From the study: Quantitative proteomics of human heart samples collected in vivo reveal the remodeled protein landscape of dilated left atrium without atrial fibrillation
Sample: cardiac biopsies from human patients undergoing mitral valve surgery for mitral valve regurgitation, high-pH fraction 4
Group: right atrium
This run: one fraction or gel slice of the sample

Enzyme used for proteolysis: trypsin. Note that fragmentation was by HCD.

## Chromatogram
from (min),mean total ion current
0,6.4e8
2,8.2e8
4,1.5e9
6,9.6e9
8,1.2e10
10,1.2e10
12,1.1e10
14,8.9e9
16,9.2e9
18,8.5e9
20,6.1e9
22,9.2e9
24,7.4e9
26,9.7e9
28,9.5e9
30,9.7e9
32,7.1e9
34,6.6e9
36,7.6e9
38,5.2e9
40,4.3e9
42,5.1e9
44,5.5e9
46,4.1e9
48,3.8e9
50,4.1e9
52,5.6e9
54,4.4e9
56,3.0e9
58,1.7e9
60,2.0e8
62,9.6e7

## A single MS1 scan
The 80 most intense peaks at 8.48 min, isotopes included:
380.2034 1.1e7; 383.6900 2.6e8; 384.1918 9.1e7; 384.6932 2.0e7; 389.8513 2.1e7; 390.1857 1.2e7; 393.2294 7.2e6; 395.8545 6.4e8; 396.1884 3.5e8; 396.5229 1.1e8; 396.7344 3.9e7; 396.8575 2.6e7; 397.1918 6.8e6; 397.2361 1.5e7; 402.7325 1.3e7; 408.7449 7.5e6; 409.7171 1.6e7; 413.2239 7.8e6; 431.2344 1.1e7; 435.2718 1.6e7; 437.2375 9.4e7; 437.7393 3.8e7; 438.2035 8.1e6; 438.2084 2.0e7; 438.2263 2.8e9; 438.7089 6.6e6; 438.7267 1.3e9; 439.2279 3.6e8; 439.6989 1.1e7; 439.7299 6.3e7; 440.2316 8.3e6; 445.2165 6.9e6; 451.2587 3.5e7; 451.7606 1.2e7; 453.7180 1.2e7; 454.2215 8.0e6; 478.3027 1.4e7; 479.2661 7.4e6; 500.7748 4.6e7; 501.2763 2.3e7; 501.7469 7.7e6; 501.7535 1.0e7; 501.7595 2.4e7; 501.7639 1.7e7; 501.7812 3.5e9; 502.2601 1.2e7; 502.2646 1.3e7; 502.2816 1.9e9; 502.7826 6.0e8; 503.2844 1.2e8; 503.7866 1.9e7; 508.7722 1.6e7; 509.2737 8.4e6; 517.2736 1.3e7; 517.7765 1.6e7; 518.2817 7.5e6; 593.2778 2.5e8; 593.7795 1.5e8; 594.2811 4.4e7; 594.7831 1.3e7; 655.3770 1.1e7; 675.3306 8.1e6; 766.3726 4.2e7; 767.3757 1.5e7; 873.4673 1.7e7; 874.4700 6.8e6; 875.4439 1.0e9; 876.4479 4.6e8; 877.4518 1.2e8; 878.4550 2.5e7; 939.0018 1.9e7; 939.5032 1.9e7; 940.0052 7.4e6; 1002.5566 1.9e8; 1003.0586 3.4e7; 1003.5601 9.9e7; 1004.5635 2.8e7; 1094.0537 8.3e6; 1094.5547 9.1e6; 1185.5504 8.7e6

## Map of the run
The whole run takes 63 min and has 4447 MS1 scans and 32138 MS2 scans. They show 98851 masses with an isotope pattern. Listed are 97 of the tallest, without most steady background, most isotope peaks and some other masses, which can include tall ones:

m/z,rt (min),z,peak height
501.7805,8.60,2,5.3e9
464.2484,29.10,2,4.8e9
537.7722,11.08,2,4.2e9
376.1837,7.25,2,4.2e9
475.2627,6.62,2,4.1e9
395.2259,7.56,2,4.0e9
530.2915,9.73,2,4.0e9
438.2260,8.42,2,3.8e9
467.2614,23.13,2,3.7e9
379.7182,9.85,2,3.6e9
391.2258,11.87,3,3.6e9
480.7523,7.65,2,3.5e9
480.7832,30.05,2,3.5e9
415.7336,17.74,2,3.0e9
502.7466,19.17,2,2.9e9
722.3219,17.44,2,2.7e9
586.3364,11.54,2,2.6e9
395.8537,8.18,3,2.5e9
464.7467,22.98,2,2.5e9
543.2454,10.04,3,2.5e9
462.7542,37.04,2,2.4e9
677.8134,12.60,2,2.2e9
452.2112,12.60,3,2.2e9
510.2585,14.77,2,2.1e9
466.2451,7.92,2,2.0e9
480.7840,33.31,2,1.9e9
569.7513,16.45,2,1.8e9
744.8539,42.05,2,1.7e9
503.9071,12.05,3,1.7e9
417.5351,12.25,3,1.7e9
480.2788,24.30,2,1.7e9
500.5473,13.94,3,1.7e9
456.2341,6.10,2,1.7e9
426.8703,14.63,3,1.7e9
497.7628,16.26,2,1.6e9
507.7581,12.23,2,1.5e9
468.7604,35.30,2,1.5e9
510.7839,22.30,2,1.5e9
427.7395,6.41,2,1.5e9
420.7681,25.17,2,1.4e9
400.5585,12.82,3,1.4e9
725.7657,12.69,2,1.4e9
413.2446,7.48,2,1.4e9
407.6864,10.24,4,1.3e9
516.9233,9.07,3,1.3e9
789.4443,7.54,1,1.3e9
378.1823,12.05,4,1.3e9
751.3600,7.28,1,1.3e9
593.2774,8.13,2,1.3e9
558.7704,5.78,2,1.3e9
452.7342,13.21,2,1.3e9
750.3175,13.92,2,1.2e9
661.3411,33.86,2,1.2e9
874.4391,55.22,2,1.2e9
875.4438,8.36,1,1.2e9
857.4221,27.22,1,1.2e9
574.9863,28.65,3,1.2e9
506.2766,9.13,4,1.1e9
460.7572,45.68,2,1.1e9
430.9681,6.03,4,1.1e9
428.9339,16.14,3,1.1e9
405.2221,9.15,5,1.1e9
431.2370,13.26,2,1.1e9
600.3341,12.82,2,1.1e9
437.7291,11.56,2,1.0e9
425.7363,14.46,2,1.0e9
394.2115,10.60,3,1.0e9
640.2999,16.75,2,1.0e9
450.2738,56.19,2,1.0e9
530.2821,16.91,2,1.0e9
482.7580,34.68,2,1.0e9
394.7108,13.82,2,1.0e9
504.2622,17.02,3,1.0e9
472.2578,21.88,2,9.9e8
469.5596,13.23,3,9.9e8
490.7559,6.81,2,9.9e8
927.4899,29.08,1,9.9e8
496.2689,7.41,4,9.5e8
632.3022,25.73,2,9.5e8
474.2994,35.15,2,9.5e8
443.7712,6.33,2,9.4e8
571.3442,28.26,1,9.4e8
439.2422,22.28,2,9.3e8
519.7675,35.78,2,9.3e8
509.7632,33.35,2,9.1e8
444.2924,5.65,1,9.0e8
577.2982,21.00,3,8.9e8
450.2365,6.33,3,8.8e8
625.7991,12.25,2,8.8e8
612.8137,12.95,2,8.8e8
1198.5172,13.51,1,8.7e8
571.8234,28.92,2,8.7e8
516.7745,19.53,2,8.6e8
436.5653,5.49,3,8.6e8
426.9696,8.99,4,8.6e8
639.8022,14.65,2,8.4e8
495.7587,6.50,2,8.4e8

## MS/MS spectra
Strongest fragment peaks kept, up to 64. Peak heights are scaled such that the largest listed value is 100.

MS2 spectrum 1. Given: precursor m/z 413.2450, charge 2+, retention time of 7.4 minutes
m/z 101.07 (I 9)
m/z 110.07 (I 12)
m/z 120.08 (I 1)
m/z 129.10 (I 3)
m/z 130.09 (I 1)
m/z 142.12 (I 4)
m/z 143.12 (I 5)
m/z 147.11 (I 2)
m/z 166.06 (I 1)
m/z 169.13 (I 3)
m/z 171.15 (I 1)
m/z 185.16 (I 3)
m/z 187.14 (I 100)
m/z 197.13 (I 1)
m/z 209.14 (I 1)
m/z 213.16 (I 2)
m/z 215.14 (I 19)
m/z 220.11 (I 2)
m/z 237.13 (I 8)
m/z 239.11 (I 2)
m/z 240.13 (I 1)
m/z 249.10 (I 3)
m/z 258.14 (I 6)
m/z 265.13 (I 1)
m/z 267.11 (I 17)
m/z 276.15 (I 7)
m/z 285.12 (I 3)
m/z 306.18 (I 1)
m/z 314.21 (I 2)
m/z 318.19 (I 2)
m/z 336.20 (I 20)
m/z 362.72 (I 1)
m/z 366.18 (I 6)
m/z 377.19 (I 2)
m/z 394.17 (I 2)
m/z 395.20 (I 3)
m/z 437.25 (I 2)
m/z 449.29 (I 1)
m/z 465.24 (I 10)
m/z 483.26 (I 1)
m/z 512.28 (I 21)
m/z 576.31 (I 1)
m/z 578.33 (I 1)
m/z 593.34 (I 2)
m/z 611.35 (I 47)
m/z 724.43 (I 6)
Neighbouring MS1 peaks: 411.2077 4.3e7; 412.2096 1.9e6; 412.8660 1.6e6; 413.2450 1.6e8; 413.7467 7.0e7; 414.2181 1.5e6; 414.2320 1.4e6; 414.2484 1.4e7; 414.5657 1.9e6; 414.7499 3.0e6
Potential peptides: {"TLVVHEK": "99%"}
Identified fragments: immonium H = 110.07; y1-H2O = 129.10; y1-NH3 = 130.09; y1 = 147.11; internal LV-CO = 185.16; a2 = 187.14; b2-H2O = 197.13; internal VH-CO = 209.14; internal LV = 213.16; b2 = 215.14; internal VH = 237.13; internal HE-CO = 239.11; internal HE-H2O = 249.10; y2-H2O = 258.14; internal HE = 267.11; y2 = 276.15; y5++ = 306.18; b3 = 314.21; internal VVH = 336.20; y6++ = 362.72; internal VHE = 366.18; y3-H2O = 395.20; internal LVVH = 449.29; internal VVHE = 465.24; y4 = 512.28; y5-H2O = 593.34; y5 = 611.35; y6 = 724.43

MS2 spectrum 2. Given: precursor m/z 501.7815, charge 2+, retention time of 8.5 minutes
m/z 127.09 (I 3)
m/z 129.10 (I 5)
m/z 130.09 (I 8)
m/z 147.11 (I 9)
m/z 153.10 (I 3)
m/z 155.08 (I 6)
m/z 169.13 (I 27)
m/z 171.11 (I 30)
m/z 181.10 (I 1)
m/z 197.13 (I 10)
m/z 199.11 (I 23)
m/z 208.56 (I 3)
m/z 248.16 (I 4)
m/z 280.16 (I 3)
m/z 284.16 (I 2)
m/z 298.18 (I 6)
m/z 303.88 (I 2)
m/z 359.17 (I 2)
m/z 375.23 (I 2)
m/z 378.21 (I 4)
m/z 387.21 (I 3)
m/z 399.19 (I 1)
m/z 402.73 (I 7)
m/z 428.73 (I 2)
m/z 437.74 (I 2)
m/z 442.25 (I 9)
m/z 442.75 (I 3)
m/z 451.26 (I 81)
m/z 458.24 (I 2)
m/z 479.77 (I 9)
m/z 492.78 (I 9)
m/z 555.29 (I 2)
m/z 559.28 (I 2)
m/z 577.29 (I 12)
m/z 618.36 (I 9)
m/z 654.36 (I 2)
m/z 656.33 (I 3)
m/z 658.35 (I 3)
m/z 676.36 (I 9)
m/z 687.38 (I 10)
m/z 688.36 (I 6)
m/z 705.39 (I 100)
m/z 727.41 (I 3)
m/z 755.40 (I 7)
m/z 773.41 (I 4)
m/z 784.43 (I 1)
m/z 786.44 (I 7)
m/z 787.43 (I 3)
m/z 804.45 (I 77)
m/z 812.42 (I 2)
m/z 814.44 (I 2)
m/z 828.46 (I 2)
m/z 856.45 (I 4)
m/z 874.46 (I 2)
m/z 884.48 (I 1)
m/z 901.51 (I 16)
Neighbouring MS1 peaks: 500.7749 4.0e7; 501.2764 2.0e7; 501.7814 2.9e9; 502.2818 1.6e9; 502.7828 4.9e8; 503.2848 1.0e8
Potential peptides: {"TPVSDRVTK": "99%"}
Identified fragments: y1-H2O = 129.10; y1-NH3 = 130.09; y1 = 147.11; internal PV-CO = 169.13; a2 = 171.11; b2-H2O = 181.10; internal PV = 197.13; b2 = 199.11; y2 = 248.16; b3-H2O = 280.16; internal PVS = 284.16; b3 = 298.18; internal SDR = 359.17; b7++ = 378.21; internal PVSD = 399.19; y7++ = 402.73; b8++ = 428.73; y8-H2O++ = 442.25; y8-NH3++ = 442.75; y8++ = 451.26; internal VSDR = 458.24; precursor-H2O++ = 492.78; internal PVSDR = 555.29; y5 = 618.36; internal PVSDRV = 654.36; b6 = 656.33; y6-H2O = 687.38; y6-NH3 = 688.36; y6 = 705.39; a7 = 727.41; b7 = 755.40; y7-H2O = 786.44; y7-NH3 = 787.43; y7 = 804.45; a8 = 828.46; b8 = 856.45; y8-NH3 = 884.48; y8 = 901.51

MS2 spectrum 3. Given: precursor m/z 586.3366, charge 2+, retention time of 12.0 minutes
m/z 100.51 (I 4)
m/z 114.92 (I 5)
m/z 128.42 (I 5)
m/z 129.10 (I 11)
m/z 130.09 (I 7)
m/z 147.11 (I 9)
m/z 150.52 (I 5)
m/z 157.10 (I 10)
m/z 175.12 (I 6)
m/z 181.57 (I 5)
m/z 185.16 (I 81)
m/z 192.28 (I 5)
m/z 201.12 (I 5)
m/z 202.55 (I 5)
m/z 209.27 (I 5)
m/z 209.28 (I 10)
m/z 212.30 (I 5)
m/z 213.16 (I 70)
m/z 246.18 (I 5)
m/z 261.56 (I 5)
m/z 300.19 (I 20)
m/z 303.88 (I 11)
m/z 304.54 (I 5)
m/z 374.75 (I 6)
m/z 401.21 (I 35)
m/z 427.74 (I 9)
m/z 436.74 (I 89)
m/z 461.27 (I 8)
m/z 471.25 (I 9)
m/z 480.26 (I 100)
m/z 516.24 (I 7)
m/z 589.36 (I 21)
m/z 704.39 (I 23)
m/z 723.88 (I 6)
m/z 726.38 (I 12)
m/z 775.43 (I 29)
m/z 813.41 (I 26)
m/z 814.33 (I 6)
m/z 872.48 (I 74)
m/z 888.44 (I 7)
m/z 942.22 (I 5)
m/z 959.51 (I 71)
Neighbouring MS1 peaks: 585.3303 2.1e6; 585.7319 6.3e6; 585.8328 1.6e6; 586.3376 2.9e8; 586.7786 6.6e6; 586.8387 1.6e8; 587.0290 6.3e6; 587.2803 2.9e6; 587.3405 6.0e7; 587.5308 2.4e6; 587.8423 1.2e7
Potential peptides: {"VLSPADKTNVK": "99%"}
Identified fragments: y1-H2O = 129.10; y1-NH3 = 130.09; y1 = 147.11; a2 = 185.16; internal LS = 201.12; b2 = 213.16; y2 = 246.18; b3 = 300.19; y8-H2O++ = 427.74; y8++ = 436.74; y4 = 461.27; y9-H2O++ = 471.25; y9++ = 480.26; y5 = 589.36; y6 = 704.39; y7 = 775.43; y8 = 872.48; y9 = 959.51

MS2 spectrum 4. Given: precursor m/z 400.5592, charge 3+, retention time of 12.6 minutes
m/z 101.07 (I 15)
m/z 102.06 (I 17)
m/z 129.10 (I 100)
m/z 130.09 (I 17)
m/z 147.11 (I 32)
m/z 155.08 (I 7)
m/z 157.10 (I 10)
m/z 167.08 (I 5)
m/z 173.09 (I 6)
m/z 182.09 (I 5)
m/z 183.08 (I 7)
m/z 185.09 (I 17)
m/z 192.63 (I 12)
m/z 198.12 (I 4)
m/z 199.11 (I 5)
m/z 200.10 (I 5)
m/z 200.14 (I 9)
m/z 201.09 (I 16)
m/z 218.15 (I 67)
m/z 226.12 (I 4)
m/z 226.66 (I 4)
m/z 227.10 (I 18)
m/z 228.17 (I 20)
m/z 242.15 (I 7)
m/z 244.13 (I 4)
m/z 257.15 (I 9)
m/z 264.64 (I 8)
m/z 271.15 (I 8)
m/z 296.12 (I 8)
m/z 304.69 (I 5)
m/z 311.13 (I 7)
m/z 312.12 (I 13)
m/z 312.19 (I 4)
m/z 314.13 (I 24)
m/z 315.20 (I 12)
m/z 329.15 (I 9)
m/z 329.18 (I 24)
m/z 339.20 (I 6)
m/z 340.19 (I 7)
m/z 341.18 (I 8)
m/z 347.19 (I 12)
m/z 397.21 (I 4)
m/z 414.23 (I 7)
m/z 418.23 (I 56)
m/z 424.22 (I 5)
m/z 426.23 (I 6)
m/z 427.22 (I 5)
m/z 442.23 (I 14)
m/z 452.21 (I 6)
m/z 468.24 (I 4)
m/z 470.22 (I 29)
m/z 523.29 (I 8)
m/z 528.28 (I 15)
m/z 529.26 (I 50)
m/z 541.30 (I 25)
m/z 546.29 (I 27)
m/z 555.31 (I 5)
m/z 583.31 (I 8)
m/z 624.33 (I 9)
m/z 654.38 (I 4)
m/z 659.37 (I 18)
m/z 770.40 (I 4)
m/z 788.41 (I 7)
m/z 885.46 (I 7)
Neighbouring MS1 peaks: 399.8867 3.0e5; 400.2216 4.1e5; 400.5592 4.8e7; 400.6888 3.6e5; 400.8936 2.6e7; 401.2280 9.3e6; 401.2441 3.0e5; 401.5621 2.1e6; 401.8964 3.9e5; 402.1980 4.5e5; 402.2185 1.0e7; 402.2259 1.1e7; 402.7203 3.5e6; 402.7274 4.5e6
Potential peptides: {"VKSPELQAEAK": "99%"}
Identified fragments: immonium Q = 101.07; immonium E = 102.06; y1-H2O = 129.10; y1-NH3 = 130.09; y1 = 147.11; internal SP-CO = 157.10; internal SP-H2O = 167.08; internal AE-CO = 173.09; internal AE-H2O = 183.08; internal SP = 185.09; internal PE-CO = 199.11; internal QA = 200.10; y2-H2O = 200.14; internal AE = 201.09; y2 = 218.15; internal PE = 227.10; b2 = 228.17; internal LQ = 242.15; y5-H2O++ = 264.64; b5++ = 271.15; internal SPE-H2O = 296.12; internal QAE-H2O = 311.13; internal SPE = 314.13; b3 = 315.20; internal QAE = 329.15; y3-H2O = 329.18; internal PEL = 340.19; y3 = 347.19; y4 = 418.23; internal SPEL = 427.22; internal KSPE = 442.23; internal PELQ = 468.24; b5-H2O = 523.29; y5-H2O = 528.28; y5-NH3 = 529.26; b5 = 541.30; y5 = 546.29; b6 = 654.38; y6 = 659.37; y7-H2O = 770.40; y7 = 788.41; y8 = 885.46

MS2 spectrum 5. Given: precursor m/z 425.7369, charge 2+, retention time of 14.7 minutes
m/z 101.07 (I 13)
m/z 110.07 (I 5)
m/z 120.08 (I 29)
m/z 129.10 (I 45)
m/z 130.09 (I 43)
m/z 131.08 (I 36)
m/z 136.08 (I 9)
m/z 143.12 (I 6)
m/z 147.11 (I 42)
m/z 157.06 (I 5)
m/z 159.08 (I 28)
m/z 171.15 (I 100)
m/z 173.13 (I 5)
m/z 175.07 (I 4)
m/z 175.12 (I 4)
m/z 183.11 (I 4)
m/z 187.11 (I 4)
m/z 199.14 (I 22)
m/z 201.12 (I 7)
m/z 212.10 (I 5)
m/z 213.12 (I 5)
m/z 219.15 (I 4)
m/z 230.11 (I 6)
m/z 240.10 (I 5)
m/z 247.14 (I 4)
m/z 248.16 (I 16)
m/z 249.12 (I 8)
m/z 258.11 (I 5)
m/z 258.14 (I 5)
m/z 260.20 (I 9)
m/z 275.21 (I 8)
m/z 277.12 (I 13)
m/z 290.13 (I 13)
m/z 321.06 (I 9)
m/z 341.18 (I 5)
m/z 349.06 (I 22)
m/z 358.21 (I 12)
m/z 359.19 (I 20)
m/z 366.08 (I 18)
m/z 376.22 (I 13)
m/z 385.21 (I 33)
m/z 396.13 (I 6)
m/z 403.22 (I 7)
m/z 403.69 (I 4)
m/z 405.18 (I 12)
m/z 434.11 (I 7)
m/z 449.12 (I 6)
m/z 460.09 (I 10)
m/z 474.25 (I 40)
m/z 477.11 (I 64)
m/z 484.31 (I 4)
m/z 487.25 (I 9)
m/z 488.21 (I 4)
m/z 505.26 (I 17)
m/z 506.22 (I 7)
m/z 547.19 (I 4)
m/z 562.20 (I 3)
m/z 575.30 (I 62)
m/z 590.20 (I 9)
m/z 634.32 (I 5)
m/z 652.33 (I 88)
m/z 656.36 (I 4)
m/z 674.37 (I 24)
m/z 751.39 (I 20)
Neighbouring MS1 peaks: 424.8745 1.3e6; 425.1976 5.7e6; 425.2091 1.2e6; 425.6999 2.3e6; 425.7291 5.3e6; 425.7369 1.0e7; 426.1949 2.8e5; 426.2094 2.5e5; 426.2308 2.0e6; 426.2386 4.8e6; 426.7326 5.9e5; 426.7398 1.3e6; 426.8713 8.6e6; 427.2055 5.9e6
Potential peptides: {"VVFEQTK": "99%"}
Identified fragments: immonium Q = 101.07; immonium F = 120.08; y1-H2O = 129.10; y1-NH3 = 130.09; y1 = 147.11; a2 = 171.15; b2 = 199.14; internal QT-H2O = 212.10; internal VF-CO = 219.15; internal QT = 230.11; internal EQ-H2O = 240.10; internal VF = 247.14; y2 = 248.16; internal FE-CO = 249.12; internal EQ = 258.11; internal FE = 277.12; y3-H2O = 358.21; y3-NH3 = 359.19; y3 = 376.22; internal FEQ = 405.18; y4-H2O = 487.25; y4 = 505.26; internal FEQT = 506.22; y5-H2O = 634.32; y5 = 652.33; y6 = 751.39

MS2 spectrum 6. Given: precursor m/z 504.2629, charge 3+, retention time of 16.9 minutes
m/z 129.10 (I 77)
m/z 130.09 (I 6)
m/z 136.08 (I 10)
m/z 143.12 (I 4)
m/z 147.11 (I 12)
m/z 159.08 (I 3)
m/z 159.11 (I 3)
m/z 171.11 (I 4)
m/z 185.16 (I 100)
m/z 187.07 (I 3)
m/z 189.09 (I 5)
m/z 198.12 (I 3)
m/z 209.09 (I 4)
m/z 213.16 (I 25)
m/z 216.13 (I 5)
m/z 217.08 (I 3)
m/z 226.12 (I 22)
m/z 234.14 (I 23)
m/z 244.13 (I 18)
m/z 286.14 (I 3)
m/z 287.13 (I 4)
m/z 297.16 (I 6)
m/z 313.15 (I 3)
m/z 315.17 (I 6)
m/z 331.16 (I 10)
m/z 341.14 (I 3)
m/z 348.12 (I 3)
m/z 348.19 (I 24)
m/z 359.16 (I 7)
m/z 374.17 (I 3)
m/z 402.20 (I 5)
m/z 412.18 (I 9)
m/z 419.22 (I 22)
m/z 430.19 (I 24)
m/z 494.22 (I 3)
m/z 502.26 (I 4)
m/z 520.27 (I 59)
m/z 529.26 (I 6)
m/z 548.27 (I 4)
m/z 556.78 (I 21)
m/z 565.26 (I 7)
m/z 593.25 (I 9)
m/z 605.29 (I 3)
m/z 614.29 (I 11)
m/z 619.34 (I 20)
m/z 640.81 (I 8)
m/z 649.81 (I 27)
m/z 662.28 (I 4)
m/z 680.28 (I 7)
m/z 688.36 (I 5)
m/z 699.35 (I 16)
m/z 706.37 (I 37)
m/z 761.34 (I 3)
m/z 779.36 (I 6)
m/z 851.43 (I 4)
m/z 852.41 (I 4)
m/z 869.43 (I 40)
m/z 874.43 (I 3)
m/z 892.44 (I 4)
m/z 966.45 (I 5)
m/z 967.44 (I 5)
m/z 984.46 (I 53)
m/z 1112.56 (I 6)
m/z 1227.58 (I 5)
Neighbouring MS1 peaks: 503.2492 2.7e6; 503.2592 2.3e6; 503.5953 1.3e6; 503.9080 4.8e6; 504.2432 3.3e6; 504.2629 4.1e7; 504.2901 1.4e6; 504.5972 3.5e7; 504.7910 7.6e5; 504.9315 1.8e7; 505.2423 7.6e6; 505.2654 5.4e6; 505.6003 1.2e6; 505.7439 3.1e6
Potential peptides: {"IVADKDYSVTANSK": "99%"}
Identified fragments: y1-H2O = 129.10; y1-NH3 = 130.09; immonium Y = 136.08; internal VA-CO = 143.12; y1 = 147.11; internal AD-CO = 159.08; internal VA = 171.11; a2 = 185.16; internal AD = 187.07; b2 = 213.16; y2-H2O = 216.13; y2 = 234.14; internal DK = 244.13; internal VAD = 286.14; internal TAN = 287.13; internal ADK = 315.17; y3-NH3 = 331.16; y3 = 348.19; internal DKD = 359.16; internal TANS = 374.17; y4-NH3 = 402.20; y4 = 419.22; internal ADKD = 430.19; internal KDYS = 494.22; y5-H2O = 502.26; y5 = 520.27; y10-NH3++ = 548.27; y10++ = 556.78; y11-H2O++ = 605.29; y11++ = 614.29; y6 = 619.34; y12-H2O++ = 640.81; y12++ = 649.81; y7-H2O = 688.36; y13++ = 699.35; y7 = 706.37; y8-H2O = 851.43; y8-NH3 = 852.41; y8 = 869.43; b8-H2O = 874.43; b8 = 892.44; y9-H2O = 966.45; y9-NH3 = 967.44; y9 = 984.46; y10 = 1112.56; y11 = 1227.58

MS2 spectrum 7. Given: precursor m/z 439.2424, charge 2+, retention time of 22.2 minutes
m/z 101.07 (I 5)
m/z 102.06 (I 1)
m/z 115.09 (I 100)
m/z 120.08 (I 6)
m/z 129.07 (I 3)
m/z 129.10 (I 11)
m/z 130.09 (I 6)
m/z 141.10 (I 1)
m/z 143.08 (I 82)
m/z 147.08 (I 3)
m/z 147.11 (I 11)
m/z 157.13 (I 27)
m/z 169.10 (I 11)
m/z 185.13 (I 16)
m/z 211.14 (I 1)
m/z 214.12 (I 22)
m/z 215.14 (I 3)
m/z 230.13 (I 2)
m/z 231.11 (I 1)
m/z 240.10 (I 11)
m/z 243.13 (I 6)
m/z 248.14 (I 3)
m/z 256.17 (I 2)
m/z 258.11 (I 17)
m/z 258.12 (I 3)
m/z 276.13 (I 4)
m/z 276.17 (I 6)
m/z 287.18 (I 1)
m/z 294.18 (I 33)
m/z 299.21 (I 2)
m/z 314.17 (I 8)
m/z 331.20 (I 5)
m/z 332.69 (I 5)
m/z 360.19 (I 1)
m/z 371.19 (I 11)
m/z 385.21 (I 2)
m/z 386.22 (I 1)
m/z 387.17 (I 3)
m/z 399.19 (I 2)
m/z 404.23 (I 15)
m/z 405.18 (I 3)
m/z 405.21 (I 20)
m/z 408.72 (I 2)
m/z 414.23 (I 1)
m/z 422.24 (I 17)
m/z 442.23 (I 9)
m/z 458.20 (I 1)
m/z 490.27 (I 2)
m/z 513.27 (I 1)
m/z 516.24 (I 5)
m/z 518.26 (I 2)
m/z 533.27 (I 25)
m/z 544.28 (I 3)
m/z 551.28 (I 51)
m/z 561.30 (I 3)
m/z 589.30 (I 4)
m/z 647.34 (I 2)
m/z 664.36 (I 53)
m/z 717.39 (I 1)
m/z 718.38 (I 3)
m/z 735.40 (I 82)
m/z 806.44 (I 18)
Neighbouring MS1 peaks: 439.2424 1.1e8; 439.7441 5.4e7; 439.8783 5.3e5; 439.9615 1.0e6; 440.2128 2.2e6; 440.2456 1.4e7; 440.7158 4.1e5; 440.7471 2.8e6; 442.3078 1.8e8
Potential peptides: {"AAALEQFK": "99%"}
Identified fragments: immonium Q = 101.07; immonium E = 102.06; a2 = 115.09; immonium F = 120.08; y1-H2O = 129.10; y1-NH3 = 130.09; b2 = 143.08; y1 = 147.11; internal AL-CO = 157.13; internal AL = 185.13; b3 = 214.12; internal LE-CO = 215.14; internal EQ-H2O = 240.10; internal LE = 243.13; internal QF-CO = 248.14; internal AAL = 256.17; internal EQ = 258.11; internal QF = 276.13; y2-H2O = 276.17; y2 = 294.18; internal ALE = 314.17; y5++ = 332.69; internal LEQ = 371.19; internal AALE = 385.21; internal EQF-H2O = 387.17; y3-H2O = 404.23; internal EQF = 405.18; y3-NH3 = 405.21; y3 = 422.24; internal ALEQ = 442.23; internal LEQF = 518.26; y4-H2O = 533.27; y4 = 551.28; y5-NH3 = 647.34; y5 = 664.36; y6-H2O = 717.39; y6-NH3 = 718.38; y6 = 735.40; y7 = 806.44

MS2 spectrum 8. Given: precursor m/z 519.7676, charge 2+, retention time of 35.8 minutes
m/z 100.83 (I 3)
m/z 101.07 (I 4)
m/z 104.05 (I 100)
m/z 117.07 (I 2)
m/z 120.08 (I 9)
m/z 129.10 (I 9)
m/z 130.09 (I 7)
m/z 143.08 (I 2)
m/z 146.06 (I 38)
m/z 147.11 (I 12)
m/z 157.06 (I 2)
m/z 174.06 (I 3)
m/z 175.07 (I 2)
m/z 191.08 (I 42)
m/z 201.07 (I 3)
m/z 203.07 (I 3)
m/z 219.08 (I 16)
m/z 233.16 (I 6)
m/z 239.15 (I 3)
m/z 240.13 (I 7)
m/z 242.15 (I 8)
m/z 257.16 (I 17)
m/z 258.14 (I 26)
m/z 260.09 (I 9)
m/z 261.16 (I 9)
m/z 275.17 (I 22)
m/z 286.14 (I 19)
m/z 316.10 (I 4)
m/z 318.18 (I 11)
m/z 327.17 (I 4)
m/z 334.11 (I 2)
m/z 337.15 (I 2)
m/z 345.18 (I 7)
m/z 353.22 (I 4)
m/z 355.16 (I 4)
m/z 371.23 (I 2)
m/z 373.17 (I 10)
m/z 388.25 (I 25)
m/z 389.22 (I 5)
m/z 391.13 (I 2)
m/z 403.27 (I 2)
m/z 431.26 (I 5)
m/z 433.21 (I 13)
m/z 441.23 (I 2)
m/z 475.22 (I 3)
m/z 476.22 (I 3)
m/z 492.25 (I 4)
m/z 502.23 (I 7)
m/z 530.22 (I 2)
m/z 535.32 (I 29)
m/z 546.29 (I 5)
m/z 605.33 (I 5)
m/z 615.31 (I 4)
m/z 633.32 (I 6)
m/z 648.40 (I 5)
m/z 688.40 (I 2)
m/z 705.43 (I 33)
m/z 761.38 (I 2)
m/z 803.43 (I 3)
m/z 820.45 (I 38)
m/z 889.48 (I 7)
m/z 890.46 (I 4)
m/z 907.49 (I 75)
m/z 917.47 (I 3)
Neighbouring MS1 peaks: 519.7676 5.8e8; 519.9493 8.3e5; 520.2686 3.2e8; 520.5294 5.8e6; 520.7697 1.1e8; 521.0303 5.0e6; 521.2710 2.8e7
Potential peptides: {"MSDGLFLQK": "99%"}
Identified fragments: immonium Q = 101.07; immonium M = 104.05; immonium F = 120.08; y1-H2O = 129.10; y1-NH3 = 130.09; y1 = 147.11; internal SD-CO = 175.07; a2 = 191.08; b2-H2O = 201.07; internal SD = 203.07; b2 = 219.08; internal LF-CO = 233.16; internal LQ = 242.15; y2-H2O = 257.16; y2-NH3 = 258.14; internal SDG = 260.09; internal LF = 261.16; y2 = 275.17; internal DGL = 286.14; b3-H2O = 316.10; internal GLF = 318.18; b3 = 334.11; y6++ = 353.22; y3-NH3 = 371.23; internal SDGL = 373.17; y3 = 388.25; internal FLQ = 389.22; b4 = 391.13; internal GLFL = 431.26; internal DGLF = 433.21; y4 = 535.32; y5 = 648.40; y6-NH3 = 688.40; y6 = 705.43; y7-NH3 = 803.43; y7 = 820.45; y8-H2O = 889.48; y8-NH3 = 890.46; y8 = 907.49

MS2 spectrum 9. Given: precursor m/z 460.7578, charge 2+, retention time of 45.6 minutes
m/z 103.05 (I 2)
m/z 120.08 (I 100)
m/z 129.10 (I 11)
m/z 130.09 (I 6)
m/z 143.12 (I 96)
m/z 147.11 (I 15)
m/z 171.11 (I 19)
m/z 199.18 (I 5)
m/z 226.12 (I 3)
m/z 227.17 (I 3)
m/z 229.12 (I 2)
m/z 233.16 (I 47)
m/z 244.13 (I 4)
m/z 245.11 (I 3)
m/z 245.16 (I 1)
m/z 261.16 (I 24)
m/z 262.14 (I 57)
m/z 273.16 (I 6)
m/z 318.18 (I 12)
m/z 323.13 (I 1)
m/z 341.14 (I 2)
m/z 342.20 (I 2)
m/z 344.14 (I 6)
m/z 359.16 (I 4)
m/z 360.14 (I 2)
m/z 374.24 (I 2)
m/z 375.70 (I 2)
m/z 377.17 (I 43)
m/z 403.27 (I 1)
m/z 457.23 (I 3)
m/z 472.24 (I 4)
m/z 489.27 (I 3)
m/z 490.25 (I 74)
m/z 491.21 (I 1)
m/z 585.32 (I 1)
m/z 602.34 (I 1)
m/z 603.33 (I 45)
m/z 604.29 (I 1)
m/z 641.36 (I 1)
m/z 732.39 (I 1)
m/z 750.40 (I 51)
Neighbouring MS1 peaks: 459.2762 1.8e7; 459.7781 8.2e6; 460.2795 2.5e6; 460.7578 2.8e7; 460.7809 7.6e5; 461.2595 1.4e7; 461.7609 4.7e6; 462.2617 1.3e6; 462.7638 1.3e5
Potential peptides: {"GLFIIDDK": "99%"}
Identified fragments: immonium F = 120.08; y1-H2O = 129.10; y1-NH3 = 130.09; a2 = 143.12; y1 = 147.11; b2 = 171.11; internal II-CO = 199.18; internal II = 227.17; internal ID = 229.12; internal LF-CO = 233.16; y2-H2O = 244.13; y2-NH3 = 245.11; internal LF = 261.16; y2 = 262.14; b3 = 318.18; internal IID = 342.20; internal IDD = 344.14; y3-H2O = 359.16; y3-NH3 = 360.14; internal LFI = 374.24; y6++ = 375.70; y3 = 377.17; internal IIDD = 457.23; y4-H2O = 472.24; internal FIID = 489.27; y4 = 490.25; y5-H2O = 585.32; y5 = 603.33; b6-H2O = 641.36; y6-H2O = 732.39; y6 = 750.40

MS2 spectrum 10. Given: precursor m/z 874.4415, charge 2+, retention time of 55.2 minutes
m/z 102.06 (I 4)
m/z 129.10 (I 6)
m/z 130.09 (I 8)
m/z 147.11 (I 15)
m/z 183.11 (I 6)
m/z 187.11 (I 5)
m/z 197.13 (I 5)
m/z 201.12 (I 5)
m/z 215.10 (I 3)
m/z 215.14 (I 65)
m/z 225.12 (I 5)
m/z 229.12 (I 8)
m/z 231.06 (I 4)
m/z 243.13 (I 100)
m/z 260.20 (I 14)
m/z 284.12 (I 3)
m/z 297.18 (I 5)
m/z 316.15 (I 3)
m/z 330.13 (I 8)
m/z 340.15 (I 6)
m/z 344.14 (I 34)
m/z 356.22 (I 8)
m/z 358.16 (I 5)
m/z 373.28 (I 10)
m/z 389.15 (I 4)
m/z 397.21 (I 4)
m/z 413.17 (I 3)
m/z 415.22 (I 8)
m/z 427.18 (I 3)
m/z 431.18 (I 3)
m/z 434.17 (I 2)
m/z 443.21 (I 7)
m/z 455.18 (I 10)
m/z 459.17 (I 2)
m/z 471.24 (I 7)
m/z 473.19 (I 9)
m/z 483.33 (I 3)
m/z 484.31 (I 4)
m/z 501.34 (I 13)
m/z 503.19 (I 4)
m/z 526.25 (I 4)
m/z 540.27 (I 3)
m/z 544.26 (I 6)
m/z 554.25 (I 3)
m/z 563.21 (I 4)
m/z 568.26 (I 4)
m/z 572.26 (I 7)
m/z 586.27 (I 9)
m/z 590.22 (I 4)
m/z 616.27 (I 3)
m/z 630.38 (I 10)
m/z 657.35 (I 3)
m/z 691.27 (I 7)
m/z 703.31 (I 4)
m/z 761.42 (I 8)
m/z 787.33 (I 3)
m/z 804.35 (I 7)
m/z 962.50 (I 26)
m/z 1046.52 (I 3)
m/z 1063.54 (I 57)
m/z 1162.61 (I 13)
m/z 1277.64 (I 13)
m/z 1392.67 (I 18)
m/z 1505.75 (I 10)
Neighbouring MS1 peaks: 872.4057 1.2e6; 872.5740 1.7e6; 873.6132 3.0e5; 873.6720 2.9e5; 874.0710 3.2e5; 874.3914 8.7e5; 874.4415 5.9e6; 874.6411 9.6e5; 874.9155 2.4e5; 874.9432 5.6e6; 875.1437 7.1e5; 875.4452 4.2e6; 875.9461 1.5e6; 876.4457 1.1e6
Potential peptides: {"LELDDVTSNMEQIIK": "99%"}
Identified fragments: immonium E = 102.06; y1-H2O = 129.10; y1-NH3 = 130.09; y1 = 147.11; internal VT-H2O = 183.11; internal DV-CO = 187.11; internal VT = 201.12; internal DV = 215.10; a2 = 215.14; b2-H2O = 225.12; internal LD = 229.12; internal DD = 231.06; b2 = 243.13; y2 = 260.20; internal DVT = 316.15; internal DDV = 330.13; internal ELD-H2O = 340.15; internal LDD = 344.14; b3 = 356.22; internal ELD = 358.16; y3 = 373.28; internal MEQ = 389.15; internal DDVT = 431.18; internal TSNM = 434.17; internal LDDV = 443.21; b4 = 471.24; internal ELDD = 473.19; y4-H2O = 483.33; y4-NH3 = 484.31; y4 = 501.34; internal NMEQ = 503.19; b5-H2O = 568.26; b5 = 586.27; y5 = 630.38; y6 = 761.42; y8 = 962.50; y9-NH3 = 1046.52; y9 = 1063.54; y10 = 1162.61; y11 = 1277.64; y12 = 1392.67; y13 = 1505.75

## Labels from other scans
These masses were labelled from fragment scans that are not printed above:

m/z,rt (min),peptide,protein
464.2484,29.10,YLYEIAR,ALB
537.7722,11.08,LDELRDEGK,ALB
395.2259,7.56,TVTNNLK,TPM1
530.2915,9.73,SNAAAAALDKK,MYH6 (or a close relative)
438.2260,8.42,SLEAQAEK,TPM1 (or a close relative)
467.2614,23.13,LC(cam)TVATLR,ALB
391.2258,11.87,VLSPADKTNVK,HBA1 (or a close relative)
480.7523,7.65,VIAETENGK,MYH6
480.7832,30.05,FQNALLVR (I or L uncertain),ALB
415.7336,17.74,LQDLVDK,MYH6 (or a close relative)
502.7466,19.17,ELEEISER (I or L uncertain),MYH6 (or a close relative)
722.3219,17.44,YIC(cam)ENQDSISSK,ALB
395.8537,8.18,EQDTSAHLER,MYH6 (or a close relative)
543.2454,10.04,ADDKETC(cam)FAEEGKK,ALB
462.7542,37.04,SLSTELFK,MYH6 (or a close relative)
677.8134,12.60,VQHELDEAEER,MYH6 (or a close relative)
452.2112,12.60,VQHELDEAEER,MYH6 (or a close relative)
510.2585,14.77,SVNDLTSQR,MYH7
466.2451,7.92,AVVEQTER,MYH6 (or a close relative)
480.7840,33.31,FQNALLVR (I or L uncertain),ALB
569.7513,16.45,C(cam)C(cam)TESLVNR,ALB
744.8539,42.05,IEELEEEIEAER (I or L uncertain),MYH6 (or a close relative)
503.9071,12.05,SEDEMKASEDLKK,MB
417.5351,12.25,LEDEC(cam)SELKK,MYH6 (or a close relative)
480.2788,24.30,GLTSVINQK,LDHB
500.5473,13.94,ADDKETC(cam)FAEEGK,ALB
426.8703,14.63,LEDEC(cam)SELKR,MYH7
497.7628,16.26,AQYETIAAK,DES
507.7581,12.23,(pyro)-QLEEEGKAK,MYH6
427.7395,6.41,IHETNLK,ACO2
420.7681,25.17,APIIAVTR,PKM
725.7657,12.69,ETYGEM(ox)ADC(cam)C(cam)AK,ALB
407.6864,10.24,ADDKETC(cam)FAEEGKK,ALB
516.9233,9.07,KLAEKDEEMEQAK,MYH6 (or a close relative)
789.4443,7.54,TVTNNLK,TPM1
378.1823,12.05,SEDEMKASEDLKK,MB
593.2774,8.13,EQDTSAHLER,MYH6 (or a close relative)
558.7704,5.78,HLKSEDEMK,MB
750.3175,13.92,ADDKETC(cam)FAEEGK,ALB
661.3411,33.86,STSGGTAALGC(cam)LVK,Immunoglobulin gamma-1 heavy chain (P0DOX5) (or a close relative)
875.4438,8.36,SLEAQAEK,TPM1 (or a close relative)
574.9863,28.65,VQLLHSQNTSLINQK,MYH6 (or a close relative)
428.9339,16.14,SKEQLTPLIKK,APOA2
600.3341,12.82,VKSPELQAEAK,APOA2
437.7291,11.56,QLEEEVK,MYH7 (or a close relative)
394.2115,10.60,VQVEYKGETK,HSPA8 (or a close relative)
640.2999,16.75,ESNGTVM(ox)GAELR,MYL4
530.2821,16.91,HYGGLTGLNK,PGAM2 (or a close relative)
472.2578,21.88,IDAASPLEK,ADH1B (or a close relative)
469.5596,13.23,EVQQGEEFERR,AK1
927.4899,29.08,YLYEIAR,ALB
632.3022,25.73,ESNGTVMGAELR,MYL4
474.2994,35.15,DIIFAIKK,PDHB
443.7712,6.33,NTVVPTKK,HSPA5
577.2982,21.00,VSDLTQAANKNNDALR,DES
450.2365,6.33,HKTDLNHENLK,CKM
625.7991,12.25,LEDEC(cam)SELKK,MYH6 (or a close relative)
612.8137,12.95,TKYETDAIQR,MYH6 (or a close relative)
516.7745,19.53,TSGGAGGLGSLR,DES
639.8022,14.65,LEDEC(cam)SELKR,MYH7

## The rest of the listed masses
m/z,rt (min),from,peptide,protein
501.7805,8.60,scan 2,TPVSDRVTK,ALB
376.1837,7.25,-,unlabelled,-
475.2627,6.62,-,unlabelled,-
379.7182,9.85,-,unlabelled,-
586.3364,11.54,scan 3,VLSPADKTNVK,HBA1 (or a close relative)
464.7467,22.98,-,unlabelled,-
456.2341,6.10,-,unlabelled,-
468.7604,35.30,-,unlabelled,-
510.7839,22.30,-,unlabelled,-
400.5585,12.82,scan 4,VKSPELQAEAK,APOA2
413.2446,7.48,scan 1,TLVVHEK,SOD1
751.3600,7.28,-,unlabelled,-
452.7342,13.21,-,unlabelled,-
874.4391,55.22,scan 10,LELDDVTSNMEQIIK,MYH6 (or a close relative)
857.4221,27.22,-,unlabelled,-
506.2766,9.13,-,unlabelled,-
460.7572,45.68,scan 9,GLFIIDDK,PRDX1 (or a close relative)
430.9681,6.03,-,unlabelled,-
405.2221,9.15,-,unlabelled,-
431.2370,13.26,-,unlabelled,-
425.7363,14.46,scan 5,VVFEQTK,TPI1
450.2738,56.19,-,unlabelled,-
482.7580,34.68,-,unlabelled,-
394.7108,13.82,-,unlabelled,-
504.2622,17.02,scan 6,IVADKDYSVTANSK,LDHB
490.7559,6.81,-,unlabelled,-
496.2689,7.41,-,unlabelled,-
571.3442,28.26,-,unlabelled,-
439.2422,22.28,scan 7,AAALEQFK,NNT
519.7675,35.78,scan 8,MSDGLFLQK,IDH3A
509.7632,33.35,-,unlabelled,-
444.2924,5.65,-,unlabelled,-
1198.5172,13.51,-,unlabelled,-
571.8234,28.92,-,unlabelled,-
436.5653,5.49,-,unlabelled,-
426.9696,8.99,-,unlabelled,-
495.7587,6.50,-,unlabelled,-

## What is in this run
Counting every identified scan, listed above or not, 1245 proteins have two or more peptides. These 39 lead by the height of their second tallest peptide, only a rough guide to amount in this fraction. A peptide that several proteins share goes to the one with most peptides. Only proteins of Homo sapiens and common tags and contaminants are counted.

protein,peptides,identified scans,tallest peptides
"Albumin (ALB, P02768)",93,601,5.3e9 4.8e9 4.2e9
"Tropomyosin alpha-1 chain (TPM1, P09493)",40,104,4.0e9 3.8e9 1.8e9
"Myosin-6 (MYH6, P13533)",179,1467,4.0e9 3.5e9 3.0e9
"Myosin-7 (MYH7, P12883)",51,107,2.1e9 1.7e9 1.0e9
"Myoglobin (MB, P02144)",19,135,1.7e9 1.3e9 5.2e8
"Apolipoprotein A-II (APOA2, P02652)",3,8,1.4e9 1.1e9 2.2e6
"Hemoglobin subunit alpha (HBA1, P69905)",11,152,3.6e9 1.0e9 1.0e8
"Myosin light chain 4 (MYL4, P12829)",19,108,2.6e9 1.0e9 5.4e8
"L-lactate dehydrogenase B chain (LDHB, P07195)",15,36,1.7e9 1.0e9 6.0e8
"Desmin (DES, P17661)",17,42,1.6e9 8.9e8 8.6e8
"Actin, alpha skeletal muscle (ACTA1, P68133)",31,78,3.8e9 8.4e8 6.6e8
Immunoglobulin gamma-1 heavy chain (P0DOX5),19,99,1.2e9 8.1e8 1.0e8
"Creatine kinase S-type, mitochondrial (CKMT2, P17540)",15,41,1.1e9 7.3e8 2.4e8
"Hemoglobin subunit beta (HBB, P68871)",12,37,2.9e9 6.6e8 2.1e8
"Pyruvate kinase PKM (PKM, P14618)",18,75,1.4e9 6.4e8 4.0e8
"Phosphoglycerate kinase 1 (PGK1, P00558)",15,30,7.7e8 6.3e8 4.3e7
"Endoplasmic reticulum chaperone BiP (HSPA5, P11021)",22,52,9.4e8 6.1e8 1.4e8
"ATP synthase F(1) complex subunit alpha, mitochondrial (ATP5F1A, P25705)",26,75,1.5e9 6.0e8 5.3e8
"Troponin I, cardiac muscle (TNNI3, P19429)",13,39,7.2e8 5.1e8 4.0e8
"Phosphoglycerate mutase 2 (PGAM2, P15259)",15,45,1.0e9 4.9e8 1.5e8
"Heat shock protein beta-1 (HSPB1, P04792)",7,18,7.3e8 4.9e8 1.2e7
"Aspartate aminotransferase, mitochondrial (GOT2, P00505)",14,30,9.9e8 4.8e8 2.9e8
"Peroxiredoxin-1 (PRDX1, Q06830)",6,15,1.1e9 4.8e8 2.1e8
"Apolipoprotein A-I (APOA1, P02647)",8,14,5.3e8 4.8e8 4.7e8
"Malate dehydrogenase, cytoplasmic (MDH1, P40925)",12,40,1.6e9 4.5e8 3.1e8
"Aconitate hydratase, mitochondrial (ACO2, Q99798)",23,39,1.5e9 4.5e8 3.3e8
"Delta(3,5)-Delta(2,4)-dienoyl-CoA isomerase, mitochondrial (ECH1, Q13011)",6,15,4.4e8 4.4e8 1.5e7
"ATP synthase peripheral stalk subunit OSCP, mitochondrial (ATP5PO, P48047)",7,14,5.8e8 4.3e8 2.3e8
"Haptoglobin (HP, P00738)",13,39,5.3e8 3.9e8 2.5e8
"NAD(P) transhydrogenase, mitochondrial (NNT, Q13423)",18,34,9.3e8 3.8e8 2.5e8
"Heat shock cognate 71 kDa protein (HSPA8, P11142)",8,13,1.0e9 3.8e8 6.2e7
"Citrate synthase, mitochondrial (CS, O75390)",7,10,3.3e8 3.3e8 1.9e8
"Triosephosphate isomerase (TPI1, P60174)",10,20,1.0e9 3.1e8 1.6e8
"Histone H3.3 (H3-3A, P84243) (or a close relative)",3,4,3.6e8 3.1e8 1.2e7
"Creatine kinase M-type (CKM, P06732)",24,54,8.8e8 2.7e8 1.5e8
"Fructose-bisphosphate aldolase A (ALDOA, P04075)",17,85,2.7e8 2.6e8 1.6e8
"Superoxide dismutase [Mn], mitochondrial (SOD2, P04179)",8,12,6.1e8 2.6e8 1.6e8
"ATP synthase F(1) complex subunit gamma, mitochondrial (ATP5F1C, P36542)",5,5,5.3e8 2.6e8 4.0e6
Immunoglobulin alpha-2 heavy chain (P0DOX2) (or a close relative),4,5,4.6e8 2.6e8 2.8e7